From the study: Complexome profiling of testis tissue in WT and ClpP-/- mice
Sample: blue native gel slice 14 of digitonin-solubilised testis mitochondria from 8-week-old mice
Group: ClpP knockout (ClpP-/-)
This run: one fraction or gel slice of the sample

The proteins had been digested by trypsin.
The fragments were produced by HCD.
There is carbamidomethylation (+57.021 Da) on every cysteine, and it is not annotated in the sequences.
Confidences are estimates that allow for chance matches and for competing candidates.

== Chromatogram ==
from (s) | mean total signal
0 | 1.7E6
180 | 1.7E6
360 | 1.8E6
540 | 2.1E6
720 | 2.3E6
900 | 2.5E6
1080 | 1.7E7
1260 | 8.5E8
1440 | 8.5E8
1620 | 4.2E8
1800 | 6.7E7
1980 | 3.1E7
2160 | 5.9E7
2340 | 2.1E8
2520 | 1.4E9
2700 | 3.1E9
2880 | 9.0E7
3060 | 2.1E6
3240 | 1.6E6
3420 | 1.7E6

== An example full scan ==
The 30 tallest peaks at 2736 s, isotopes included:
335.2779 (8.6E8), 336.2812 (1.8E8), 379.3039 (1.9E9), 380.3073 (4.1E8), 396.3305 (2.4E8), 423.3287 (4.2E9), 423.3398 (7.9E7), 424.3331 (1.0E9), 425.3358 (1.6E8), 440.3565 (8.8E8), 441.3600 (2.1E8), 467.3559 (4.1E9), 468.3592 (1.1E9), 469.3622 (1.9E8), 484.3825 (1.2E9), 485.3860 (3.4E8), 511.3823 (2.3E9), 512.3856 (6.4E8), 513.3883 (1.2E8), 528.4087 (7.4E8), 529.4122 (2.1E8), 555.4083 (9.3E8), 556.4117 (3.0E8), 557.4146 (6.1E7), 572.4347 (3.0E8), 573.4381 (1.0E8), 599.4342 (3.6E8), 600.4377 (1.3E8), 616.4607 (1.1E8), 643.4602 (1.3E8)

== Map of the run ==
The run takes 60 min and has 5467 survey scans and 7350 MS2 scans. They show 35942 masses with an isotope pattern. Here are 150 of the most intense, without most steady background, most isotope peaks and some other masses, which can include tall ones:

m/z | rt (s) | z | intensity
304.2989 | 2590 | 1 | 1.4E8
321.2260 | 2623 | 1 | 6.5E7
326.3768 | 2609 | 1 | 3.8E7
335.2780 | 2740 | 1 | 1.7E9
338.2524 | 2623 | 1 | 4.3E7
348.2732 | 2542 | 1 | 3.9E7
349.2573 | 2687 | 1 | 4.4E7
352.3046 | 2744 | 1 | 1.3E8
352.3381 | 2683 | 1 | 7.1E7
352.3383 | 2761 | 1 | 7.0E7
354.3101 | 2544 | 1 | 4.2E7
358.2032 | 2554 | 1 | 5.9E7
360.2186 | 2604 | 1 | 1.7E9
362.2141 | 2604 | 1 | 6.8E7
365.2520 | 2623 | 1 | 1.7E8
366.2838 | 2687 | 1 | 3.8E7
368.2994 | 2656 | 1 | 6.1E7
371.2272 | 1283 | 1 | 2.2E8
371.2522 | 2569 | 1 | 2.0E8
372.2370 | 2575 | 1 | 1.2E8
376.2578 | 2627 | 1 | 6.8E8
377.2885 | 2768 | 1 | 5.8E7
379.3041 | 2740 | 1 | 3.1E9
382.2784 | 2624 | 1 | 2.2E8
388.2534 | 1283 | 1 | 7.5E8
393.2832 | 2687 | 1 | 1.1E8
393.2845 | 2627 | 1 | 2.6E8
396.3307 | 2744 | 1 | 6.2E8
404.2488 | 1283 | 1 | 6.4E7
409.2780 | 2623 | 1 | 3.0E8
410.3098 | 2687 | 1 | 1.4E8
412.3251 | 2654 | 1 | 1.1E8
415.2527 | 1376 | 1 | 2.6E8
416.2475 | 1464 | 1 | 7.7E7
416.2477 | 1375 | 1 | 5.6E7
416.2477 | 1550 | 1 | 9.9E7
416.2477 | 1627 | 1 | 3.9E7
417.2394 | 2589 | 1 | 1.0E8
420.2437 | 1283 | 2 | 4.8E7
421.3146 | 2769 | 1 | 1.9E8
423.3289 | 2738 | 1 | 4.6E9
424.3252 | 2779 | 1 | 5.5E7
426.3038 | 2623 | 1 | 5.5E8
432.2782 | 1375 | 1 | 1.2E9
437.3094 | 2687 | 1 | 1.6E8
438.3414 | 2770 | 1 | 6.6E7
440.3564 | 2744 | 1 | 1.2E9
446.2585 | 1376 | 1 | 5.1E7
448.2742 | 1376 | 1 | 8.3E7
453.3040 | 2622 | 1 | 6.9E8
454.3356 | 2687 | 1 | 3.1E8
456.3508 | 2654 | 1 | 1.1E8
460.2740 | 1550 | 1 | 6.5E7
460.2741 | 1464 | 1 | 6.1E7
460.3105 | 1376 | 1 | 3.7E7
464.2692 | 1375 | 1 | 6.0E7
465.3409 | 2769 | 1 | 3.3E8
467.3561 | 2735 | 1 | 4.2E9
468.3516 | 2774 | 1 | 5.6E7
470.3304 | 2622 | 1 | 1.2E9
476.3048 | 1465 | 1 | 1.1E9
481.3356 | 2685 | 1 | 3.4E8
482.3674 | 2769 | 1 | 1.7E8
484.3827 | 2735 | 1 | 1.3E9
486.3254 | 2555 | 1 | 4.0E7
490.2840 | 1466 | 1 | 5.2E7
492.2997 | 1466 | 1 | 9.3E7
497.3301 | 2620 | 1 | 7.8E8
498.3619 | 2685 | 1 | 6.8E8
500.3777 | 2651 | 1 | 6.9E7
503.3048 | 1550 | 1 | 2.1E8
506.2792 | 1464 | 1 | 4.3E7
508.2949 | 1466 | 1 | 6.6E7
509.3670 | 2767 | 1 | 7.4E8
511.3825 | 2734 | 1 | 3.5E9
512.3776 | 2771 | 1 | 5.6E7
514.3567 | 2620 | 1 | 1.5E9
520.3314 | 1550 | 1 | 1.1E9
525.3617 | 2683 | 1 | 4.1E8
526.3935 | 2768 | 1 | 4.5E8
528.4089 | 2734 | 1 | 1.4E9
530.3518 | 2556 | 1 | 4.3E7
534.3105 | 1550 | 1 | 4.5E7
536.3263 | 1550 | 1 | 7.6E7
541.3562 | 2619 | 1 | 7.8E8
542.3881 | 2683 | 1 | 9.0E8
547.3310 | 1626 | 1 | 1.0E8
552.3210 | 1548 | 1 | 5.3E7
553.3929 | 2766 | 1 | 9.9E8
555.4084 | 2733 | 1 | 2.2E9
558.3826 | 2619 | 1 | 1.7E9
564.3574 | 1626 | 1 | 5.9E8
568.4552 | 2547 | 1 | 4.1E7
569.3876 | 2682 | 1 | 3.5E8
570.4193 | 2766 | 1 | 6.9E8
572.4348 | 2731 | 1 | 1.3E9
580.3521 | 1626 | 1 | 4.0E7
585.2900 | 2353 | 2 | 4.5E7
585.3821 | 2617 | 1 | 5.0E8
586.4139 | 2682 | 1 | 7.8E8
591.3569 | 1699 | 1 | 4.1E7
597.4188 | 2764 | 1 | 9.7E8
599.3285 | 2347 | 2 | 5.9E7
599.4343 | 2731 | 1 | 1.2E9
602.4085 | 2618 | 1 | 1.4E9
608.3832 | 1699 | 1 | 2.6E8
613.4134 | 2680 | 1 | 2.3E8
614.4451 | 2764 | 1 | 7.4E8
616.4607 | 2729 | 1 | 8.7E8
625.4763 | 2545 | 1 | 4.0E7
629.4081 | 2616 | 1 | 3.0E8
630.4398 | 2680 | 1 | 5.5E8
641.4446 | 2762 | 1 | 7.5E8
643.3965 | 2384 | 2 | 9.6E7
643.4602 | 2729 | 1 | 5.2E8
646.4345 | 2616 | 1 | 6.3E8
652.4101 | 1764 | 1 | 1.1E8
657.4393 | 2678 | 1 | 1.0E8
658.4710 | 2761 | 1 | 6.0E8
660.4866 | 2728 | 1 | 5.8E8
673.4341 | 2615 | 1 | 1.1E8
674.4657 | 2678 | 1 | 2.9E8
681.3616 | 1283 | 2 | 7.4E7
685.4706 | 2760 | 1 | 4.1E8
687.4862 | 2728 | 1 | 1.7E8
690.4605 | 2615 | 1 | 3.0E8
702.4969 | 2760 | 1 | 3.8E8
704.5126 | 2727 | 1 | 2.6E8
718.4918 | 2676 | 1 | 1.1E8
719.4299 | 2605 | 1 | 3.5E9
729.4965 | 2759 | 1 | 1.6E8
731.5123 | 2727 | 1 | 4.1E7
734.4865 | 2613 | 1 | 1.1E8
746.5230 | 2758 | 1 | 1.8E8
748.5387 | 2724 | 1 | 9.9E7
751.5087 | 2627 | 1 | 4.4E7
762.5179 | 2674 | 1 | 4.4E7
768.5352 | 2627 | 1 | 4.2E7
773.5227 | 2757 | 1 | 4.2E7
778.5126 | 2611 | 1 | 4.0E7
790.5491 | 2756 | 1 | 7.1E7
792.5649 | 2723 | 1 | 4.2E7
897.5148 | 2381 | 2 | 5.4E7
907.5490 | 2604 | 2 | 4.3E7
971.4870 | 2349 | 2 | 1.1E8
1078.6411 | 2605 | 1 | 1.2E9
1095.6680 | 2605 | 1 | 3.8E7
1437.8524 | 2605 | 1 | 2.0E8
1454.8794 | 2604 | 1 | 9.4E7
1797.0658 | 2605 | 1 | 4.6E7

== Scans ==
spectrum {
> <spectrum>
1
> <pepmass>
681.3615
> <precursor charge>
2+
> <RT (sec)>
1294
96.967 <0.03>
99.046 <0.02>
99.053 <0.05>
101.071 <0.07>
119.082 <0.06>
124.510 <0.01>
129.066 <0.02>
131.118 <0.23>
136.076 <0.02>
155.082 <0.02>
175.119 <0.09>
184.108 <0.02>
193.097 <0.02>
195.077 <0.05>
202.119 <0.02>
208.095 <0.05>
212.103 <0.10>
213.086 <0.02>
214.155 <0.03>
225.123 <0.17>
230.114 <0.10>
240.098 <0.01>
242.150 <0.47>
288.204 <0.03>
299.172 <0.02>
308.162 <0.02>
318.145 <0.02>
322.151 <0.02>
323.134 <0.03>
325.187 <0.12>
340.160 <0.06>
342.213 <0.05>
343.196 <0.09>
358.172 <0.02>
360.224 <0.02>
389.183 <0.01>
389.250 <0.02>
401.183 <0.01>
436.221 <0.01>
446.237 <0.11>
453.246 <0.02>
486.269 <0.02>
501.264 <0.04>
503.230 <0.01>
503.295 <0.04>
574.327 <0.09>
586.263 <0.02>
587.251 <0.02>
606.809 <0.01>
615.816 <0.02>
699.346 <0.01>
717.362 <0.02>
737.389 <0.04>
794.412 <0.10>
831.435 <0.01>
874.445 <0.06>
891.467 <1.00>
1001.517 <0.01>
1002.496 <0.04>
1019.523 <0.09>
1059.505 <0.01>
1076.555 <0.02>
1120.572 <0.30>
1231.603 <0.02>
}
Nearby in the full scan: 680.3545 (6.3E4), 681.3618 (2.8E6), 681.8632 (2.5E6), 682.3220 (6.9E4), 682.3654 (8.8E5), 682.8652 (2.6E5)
Putative peptide: IQTQPGYANTLR
Confidence: 99%
Also possible: -
From: Solute carrier family 25 member 3 (Slc25a3, Q8VEM8)
Matched peaks: y8 (891.467), b2 (242.150), y10 (1120.572), b2-17 (225.123), b3-18 (325.187), y8^2 (446.237), y7 (794.412), internal QT (230.114), internal QT-18 (212.103), b3 (343.196), y5 (574.327), y1 (175.119), y9 (1019.523), immonium Q (101.071), internal QTQ-18 (340.160), y8-17 (874.445), y9-17 (1002.496), y9-18^2 (501.264), y4 (503.295), y6 (737.389), y2 (288.204), a2 (214.155), b4-18 (453.246), internal PGY (318.145), y4-17 (486.269), internal PG (155.082), y11-18^2 (615.816), immonium Y (136.076), y11-17 (1231.603), internal QTQ (358.172), y3 (389.250), internal QT-28 (202.119), internal PGYA (389.183), y9-18 (1001.517)

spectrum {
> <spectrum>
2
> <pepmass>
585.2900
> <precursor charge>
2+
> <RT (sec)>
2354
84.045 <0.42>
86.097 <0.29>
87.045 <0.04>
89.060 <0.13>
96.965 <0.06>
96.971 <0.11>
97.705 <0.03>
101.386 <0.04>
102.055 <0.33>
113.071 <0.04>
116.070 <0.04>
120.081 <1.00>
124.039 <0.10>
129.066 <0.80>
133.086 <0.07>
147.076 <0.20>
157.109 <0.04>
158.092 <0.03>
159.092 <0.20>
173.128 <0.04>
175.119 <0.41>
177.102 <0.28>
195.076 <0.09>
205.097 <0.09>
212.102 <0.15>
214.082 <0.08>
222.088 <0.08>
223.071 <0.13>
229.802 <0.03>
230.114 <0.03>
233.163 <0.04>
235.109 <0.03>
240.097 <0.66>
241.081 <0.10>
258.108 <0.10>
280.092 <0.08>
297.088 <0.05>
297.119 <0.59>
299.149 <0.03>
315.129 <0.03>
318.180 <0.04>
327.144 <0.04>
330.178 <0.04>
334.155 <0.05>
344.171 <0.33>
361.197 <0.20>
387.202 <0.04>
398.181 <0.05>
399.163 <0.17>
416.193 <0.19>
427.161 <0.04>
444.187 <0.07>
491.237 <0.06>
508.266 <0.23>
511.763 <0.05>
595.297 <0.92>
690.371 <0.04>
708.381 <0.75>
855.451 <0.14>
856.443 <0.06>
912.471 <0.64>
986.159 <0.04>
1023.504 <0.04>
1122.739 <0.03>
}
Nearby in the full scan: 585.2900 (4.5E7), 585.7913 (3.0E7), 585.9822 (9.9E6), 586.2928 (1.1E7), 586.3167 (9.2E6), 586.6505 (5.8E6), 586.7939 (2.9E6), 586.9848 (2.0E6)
Putative peptide: EQGFLSFWR
Confidence: 99%
Also possible: -
From: ADP/ATP translocase 1 (Slc25a4, P48962)
Matched peaks: immonium F (120.081), y4 (595.297), y5 (708.381), b2-18 (240.097), y7 (912.471), b3-18 (297.119), immonium E-18 (84.045), y1 (175.119), a1 (102.055), y2-17 (344.171), immonium L/I (86.097), internal GF-28 (177.102), y3 (508.266), y2 (361.197), immonium W (159.092), y6 (855.451), b2-17 (241.081), b2 (258.108), internal GF (205.097), b4-18 (444.187), y3-17 (491.237), internal FW (334.155), y8-18^2 (511.763), y5-18 (690.371), y1-18 (157.109), internal GFL (318.180), y8-17 (1023.504), internal SF (235.109), a2 (230.114), b3 (315.129), y1-17 (158.092)

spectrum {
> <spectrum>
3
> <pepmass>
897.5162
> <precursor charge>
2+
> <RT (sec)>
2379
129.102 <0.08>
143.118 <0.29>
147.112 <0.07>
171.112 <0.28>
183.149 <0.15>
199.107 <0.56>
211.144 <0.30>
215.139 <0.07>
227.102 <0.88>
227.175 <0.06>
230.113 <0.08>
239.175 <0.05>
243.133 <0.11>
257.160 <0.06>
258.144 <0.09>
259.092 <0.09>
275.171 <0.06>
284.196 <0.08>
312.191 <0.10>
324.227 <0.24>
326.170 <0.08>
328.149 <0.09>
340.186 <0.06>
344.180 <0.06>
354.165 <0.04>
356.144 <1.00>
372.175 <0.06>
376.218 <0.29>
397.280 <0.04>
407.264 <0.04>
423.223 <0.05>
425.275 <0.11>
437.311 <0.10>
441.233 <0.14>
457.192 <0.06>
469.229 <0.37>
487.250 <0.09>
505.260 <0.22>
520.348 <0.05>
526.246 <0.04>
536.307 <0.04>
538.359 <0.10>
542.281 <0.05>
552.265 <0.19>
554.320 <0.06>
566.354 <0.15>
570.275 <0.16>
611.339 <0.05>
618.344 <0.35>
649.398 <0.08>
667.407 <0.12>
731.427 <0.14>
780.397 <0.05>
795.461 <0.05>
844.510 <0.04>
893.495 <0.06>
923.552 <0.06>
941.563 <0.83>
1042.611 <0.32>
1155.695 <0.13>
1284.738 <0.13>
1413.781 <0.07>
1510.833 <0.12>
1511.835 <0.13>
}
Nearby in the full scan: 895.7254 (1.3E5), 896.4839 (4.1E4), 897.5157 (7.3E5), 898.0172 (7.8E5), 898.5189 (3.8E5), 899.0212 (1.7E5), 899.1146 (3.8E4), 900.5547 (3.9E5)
Putative peptide: GLLPEELTPLILETQK
Confidence: 99%
Also possible: -
From: Electron transfer flavoprotein subunit alpha, mitochondrial (Etfa, Q99LC5)
Matched peaks: internal PEE (356.144), y8 (941.563), internal LPEE (469.229), y5 (618.344), y9 (1042.611), a2 (143.118), y3 (376.218), b2 (171.112), internal LLP (324.227), y4 (505.260), internal PEELT (570.275), internal PLILE (566.354), y6 (731.427), internal ELTP (441.233), y11 (1284.738), y10 (1155.695), y13+i (1511.835), y13 (1510.833), internal LTPL (425.275), internal LTP (312.191), internal PLIL (437.311), y2-17 (258.144), y4-18 (487.250), internal ELT-18 (326.170), y1-18 (129.102), b3 (284.196), y1 (147.112), y12 (1413.781), y8-18 (923.552), internal ELT (344.180), y2 (275.171), internal EEL (372.175), y2-18 (257.160), internal LPE (340.186), internal EEL-18 (354.165), y7 (844.510)

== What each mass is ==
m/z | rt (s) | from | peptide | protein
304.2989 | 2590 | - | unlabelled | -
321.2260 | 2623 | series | likely an ethoxylated polymer, one of a series with steps of C2H4O | -
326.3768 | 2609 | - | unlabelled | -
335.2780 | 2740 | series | likely an ethoxylated polymer, one of a series with steps of C2H4O | -
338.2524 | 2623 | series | likely an ethoxylated polymer, one of a series with steps of C2H4O | -
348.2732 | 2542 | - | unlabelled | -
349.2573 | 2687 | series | likely an ethoxylated polymer, one of a series with steps of C2H4O | -
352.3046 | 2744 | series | likely an ethoxylated polymer, one of a series with steps of C2H4O | -
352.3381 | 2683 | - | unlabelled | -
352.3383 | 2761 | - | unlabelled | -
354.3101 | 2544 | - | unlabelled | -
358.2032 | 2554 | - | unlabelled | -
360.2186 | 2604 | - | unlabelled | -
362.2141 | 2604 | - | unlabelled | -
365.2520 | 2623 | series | likely an ethoxylated polymer, one of a series with steps of C2H4O | -
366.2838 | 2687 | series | likely an ethoxylated polymer, one of a series with steps of C2H4O | -
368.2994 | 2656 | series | likely an ethoxylated polymer, one of a series with steps of C2H4O | -
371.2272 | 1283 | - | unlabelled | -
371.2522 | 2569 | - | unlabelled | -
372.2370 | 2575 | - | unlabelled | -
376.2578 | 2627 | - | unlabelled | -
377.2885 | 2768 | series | likely an ethoxylated polymer, one of a series with steps of C2H4O | -
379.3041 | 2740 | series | likely an ethoxylated polymer, one of a series with steps of C2H4O | -
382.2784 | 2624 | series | likely an ethoxylated polymer, one of a series with steps of C2H4O | -
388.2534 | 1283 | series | likely an ethoxylated polymer, one of a series with steps of C2H4O | -
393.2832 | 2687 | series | likely an ethoxylated polymer, one of a series with steps of C2H4O | -
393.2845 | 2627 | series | likely an ethoxylated polymer, one of a series with steps of C2H4O | -
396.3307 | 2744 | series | likely an ethoxylated polymer, one of a series with steps of C2H4O | -
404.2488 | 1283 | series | likely an ethoxylated polymer, one of a series with steps of C2H4O | -
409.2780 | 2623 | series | likely an ethoxylated polymer, one of a series with steps of C2H4O | -
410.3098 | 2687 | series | likely an ethoxylated polymer, one of a series with steps of C2H4O | -
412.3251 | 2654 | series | likely an ethoxylated polymer, one of a series with steps of C2H4O | -
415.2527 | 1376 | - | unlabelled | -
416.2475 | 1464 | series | likely an ethoxylated polymer, one of a series with steps of C2H4O | -
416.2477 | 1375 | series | likely an ethoxylated polymer, one of a series with steps of C2H4O | -
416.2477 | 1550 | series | likely an ethoxylated polymer, one of a series with steps of C2H4O | -
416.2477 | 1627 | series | likely an ethoxylated polymer, one of a series with steps of C2H4O | -
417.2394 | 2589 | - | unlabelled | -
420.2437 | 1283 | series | likely an ethoxylated polymer, one of a series with steps of C2H4O | -
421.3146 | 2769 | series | likely an ethoxylated polymer, one of a series with steps of C2H4O | -
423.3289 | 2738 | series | likely an ethoxylated polymer, one of a series with steps of C2H4O | -
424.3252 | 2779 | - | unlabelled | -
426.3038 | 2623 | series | likely an ethoxylated polymer, one of a series with steps of C2H4O | -
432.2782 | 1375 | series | likely an ethoxylated polymer, one of a series with steps of C2H4O | -
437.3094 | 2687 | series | likely an ethoxylated polymer, one of a series with steps of C2H4O | -
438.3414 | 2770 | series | likely an ethoxylated polymer, one of a series with steps of C2H4O | -
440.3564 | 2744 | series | likely an ethoxylated polymer, one of a series with steps of C2H4O | -
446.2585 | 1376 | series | likely an ethoxylated polymer, one of a series with steps of C2H4O | -
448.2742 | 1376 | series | likely an ethoxylated polymer, one of a series with steps of C2H4O | -
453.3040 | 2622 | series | likely an ethoxylated polymer, one of a series with steps of C2H4O | -
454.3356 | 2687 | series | likely an ethoxylated polymer, one of a series with steps of C2H4O | -
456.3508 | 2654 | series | likely an ethoxylated polymer, one of a series with steps of C2H4O | -
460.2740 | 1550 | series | likely an ethoxylated polymer, one of a series with steps of C2H4O | -
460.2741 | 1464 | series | likely an ethoxylated polymer, one of a series with steps of C2H4O | -
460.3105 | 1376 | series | likely an ethoxylated polymer, one of a series with steps of C2H4O | -
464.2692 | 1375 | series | likely an ethoxylated polymer, one of a series with steps of C2H4O | -
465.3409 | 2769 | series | likely an ethoxylated polymer, one of a series with steps of C2H4O | -
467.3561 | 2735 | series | likely an ethoxylated polymer, one of a series with steps of C2H4O | -
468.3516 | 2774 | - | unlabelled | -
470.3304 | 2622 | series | likely an ethoxylated polymer, one of a series with steps of C2H4O | -
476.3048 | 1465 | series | likely an ethoxylated polymer, one of a series with steps of C2H4O | -
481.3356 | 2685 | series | likely an ethoxylated polymer, one of a series with steps of C2H4O | -
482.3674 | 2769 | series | likely an ethoxylated polymer, one of a series with steps of C2H4O | -
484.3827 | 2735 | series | likely an ethoxylated polymer, one of a series with steps of C2H4O | -
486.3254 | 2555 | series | likely an ethoxylated polymer, one of a series with steps of C2H4O | -
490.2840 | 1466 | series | likely an ethoxylated polymer, one of a series with steps of C2H4O | -
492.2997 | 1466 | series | likely an ethoxylated polymer, one of a series with steps of C2H4O | -
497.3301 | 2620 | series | likely an ethoxylated polymer, one of a series with steps of C2H4O | -
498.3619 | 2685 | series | likely an ethoxylated polymer, one of a series with steps of C2H4O | -
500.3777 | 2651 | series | likely an ethoxylated polymer, one of a series with steps of C2H4O | -
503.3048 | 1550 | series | likely an ethoxylated polymer, one of a series with steps of C2H4O | -
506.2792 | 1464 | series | likely an ethoxylated polymer, one of a series with steps of C2H4O | -
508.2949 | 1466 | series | likely an ethoxylated polymer, one of a series with steps of C2H4O | -
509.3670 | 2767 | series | likely an ethoxylated polymer, one of a series with steps of C2H4O | -
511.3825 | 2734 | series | likely an ethoxylated polymer, one of a series with steps of C2H4O | -
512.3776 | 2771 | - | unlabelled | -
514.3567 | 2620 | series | likely an ethoxylated polymer, one of a series with steps of C2H4O | -
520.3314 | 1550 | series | likely an ethoxylated polymer, one of a series with steps of C2H4O | -
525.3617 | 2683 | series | likely an ethoxylated polymer, one of a series with steps of C2H4O | -
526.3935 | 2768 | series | likely an ethoxylated polymer, one of a series with steps of C2H4O | -
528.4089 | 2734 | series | likely an ethoxylated polymer, one of a series with steps of C2H4O | -
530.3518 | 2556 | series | likely an ethoxylated polymer, one of a series with steps of C2H4O | -
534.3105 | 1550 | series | likely an ethoxylated polymer, one of a series with steps of C2H4O | -
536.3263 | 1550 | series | likely an ethoxylated polymer, one of a series with steps of C2H4O | -
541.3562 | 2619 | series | likely an ethoxylated polymer, one of a series with steps of C2H4O | -
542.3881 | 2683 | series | likely an ethoxylated polymer, one of a series with steps of C2H4O | -
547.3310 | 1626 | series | likely an ethoxylated polymer, one of a series with steps of C2H4O | -
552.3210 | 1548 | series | likely an ethoxylated polymer, one of a series with steps of C2H4O | -
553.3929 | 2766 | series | likely an ethoxylated polymer, one of a series with steps of C2H4O | -
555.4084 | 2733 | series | likely an ethoxylated polymer, one of a series with steps of C2H4O | -
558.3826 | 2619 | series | likely an ethoxylated polymer, one of a series with steps of C2H4O | -
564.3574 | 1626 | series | likely an ethoxylated polymer, one of a series with steps of C2H4O | -
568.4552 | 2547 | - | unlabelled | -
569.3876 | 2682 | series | likely an ethoxylated polymer, one of a series with steps of C2H4O | -
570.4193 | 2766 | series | likely an ethoxylated polymer, one of a series with steps of C2H4O | -
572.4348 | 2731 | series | likely an ethoxylated polymer, one of a series with steps of C2H4O | -
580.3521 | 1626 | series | likely an ethoxylated polymer, one of a series with steps of C2H4O | -
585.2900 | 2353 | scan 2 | EQGFLSFWR | Slc25a4
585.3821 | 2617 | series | likely an ethoxylated polymer, one of a series with steps of C2H4O | -
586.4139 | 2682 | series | likely an ethoxylated polymer, one of a series with steps of C2H4O | -
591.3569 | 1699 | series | likely an ethoxylated polymer, one of a series with steps of C2H4O | -
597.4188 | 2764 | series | likely an ethoxylated polymer, one of a series with steps of C2H4O | -
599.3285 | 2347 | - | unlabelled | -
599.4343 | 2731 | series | likely an ethoxylated polymer, one of a series with steps of C2H4O | -
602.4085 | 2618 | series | likely an ethoxylated polymer, one of a series with steps of C2H4O | -
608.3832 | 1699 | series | likely an ethoxylated polymer, one of a series with steps of C2H4O | -
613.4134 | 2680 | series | likely an ethoxylated polymer, one of a series with steps of C2H4O | -
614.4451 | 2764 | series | likely an ethoxylated polymer, one of a series with steps of C2H4O | -
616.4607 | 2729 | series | likely an ethoxylated polymer, one of a series with steps of C2H4O | -
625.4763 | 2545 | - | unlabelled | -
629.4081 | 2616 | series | likely an ethoxylated polymer, one of a series with steps of C2H4O | -
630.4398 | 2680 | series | likely an ethoxylated polymer, one of a series with steps of C2H4O | -
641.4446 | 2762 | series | likely an ethoxylated polymer, one of a series with steps of C2H4O | -
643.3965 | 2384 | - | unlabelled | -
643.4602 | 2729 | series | likely an ethoxylated polymer, one of a series with steps of C2H4O | -
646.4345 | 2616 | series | likely an ethoxylated polymer, one of a series with steps of C2H4O | -
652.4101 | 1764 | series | likely an ethoxylated polymer, one of a series with steps of C2H4O | -
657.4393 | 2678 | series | likely an ethoxylated polymer, one of a series with steps of C2H4O | -
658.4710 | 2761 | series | likely an ethoxylated polymer, one of a series with steps of C2H4O | -
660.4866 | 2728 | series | likely an ethoxylated polymer, one of a series with steps of C2H4O | -
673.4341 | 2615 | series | likely an ethoxylated polymer, one of a series with steps of C2H4O | -
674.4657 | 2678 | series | likely an ethoxylated polymer, one of a series with steps of C2H4O | -
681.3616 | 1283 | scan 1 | IQTQPGYANTLR | Slc25a3
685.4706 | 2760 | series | likely an ethoxylated polymer, one of a series with steps of C2H4O | -
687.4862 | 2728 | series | likely an ethoxylated polymer, one of a series with steps of C2H4O | -
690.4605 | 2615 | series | likely an ethoxylated polymer, one of a series with steps of C2H4O | -
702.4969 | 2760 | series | likely an ethoxylated polymer, one of a series with steps of C2H4O | -
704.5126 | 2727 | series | likely an ethoxylated polymer, one of a series with steps of C2H4O | -
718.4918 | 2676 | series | likely an ethoxylated polymer, one of a series with steps of C2H4O | -
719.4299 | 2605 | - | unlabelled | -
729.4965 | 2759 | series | likely an ethoxylated polymer, one of a series with steps of C2H4O | -
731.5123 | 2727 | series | likely an ethoxylated polymer, one of a series with steps of C2H4O | -
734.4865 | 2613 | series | likely an ethoxylated polymer, one of a series with steps of C2H4O | -
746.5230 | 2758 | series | likely an ethoxylated polymer, one of a series with steps of C2H4O | -
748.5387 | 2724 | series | likely an ethoxylated polymer, one of a series with steps of C2H4O | -
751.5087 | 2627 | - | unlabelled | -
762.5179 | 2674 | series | likely an ethoxylated polymer, one of a series with steps of C2H4O | -
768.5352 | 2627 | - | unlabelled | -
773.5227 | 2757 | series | likely an ethoxylated polymer, one of a series with steps of C2H4O | -
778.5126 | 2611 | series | likely an ethoxylated polymer, one of a series with steps of C2H4O | -
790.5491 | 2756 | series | likely an ethoxylated polymer, one of a series with steps of C2H4O | -
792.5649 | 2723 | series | likely an ethoxylated polymer, one of a series with steps of C2H4O | -
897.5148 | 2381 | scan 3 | GLLPEELTPLILETQK | Etfa
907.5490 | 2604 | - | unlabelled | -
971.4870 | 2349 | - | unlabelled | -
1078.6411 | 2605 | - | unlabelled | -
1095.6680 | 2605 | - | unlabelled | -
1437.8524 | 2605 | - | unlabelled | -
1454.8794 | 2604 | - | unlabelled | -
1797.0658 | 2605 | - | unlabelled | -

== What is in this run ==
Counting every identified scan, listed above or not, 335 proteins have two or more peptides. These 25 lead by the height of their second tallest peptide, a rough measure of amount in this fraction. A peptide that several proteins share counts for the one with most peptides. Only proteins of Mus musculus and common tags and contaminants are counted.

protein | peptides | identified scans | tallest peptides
ADP/ATP translocase 1 (Slc25a4, P48962) | 26 | 37 | 1.0E8 4.5E7 3.6E7
Albumin (ALB, P02769, Bos taurus), a common contaminant | 53 | 85 | 3.1E7 2.3E7 1.7E7
Aconitate hydratase, mitochondrial (Aco2, Q99KI0) | 41 | 63 | 2.6E7 2.2E7 1.4E7
Solute carrier family 25 member 3 (Slc25a3, Q8VEM8) | 23 | 43 | 7.4E7 1.5E7 1.0E7
60 kDa heat shock protein, mitochondrial (Hspd1, P63038) | 29 | 42 | 1.6E7 1.4E7 3.6E6
Elongation factor G, mitochondrial (Gfm1, Q8K0D5) | 25 | 30 | 1.0E7 9.7E6 5.1E6
Mitochondrial 2-oxoglutarate/malate carrier protein (Slc25a11, Q9CR62) | 14 | 20 | 9.4E6 8.6E6 3.0E6
ADP/ATP translocase 4 (Slc25a31, Q3V132) | 19 | 25 | 9.3E6 8.4E6 6.1E6
Electron transfer flavoprotein subunit beta (Etfb, Q9DCW4) | 15 | 23 | 1.6E7 8.2E6 7.8E6
Sideroflexin-3 (Sfxn3, Q91V61) | 17 | 26 | 1.0E7 8.0E6 5.3E6
Stress-70 protein, mitochondrial (Hspa9, P38647) | 29 | 47 | 1.9E7 7.6E6 6.7E6
ADP/ATP translocase 2 (Slc25a5, P51881) | 8 | 14 | 2.4E7 6.2E6 5.3E6
Citrate synthase, mitochondrial (Cs, Q9CZU6) | 19 | 23 | 6.5E6 5.7E6 3.6E6
Electron transfer flavoprotein subunit alpha, mitochondrial (Etfa, Q99LC5) | 17 | 28 | 5.4E7 5.6E6 4.9E6
Tricarboxylate transport protein, mitochondrial (Slc25a1, Q8JZU2) | 14 | 17 | 6.7E6 5.4E6 2.8E6
4-aminobutyrate aminotransferase, mitochondrial (Abat, P61922) | 22 | 30 | 1.4E7 5.1E6 3.5E6
Hydroxymethylglutaryl-CoA synthase, mitochondrial (Hmgcs2, P54869) | 19 | 24 | 6.7E6 4.9E6 4.6E6
Glycine amidinotransferase, mitochondrial (Gatm, Q9D964) | 22 | 31 | 9.2E6 4.7E6 4.1E6
Succinate dehydrogenase [ubiquinone] flavoprotein subunit, mitochondrial (Sdha, Q8K2B3) | 18 | 25 | 4.1E6 4.1E6 9.7E5
Succinate--CoA ligase [ADP-forming] subunit beta, mitochondrial (Sucla2, Q9Z2I9) | 17 | 18 | 1.1E7 3.6E6 1.9E6
Sideroflexin-1 (Sfxn1, Q99JR1) | 11 | 20 | 1.2E7 3.3E6 2.0E6
Malate dehydrogenase, mitochondrial (Mdh2, P08249) | 15 | 23 | 1.5E7 2.9E6 2.3E6
Endoplasmic reticulum chaperone BiP (Hspa5, P20029) | 29 | 47 | 2.9E6 2.8E6 2.3E6
Hydroxyacyl-coenzyme A dehydrogenase, mitochondrial (Hadh, Q61425) | 15 | 26 | 7.3E6 2.8E6 1.8E6
Complex I assembly factor ACAD9, mitochondrial (Acad9, Q8JZN5) | 17 | 20 | 4.3E6 2.8E6 2.5E6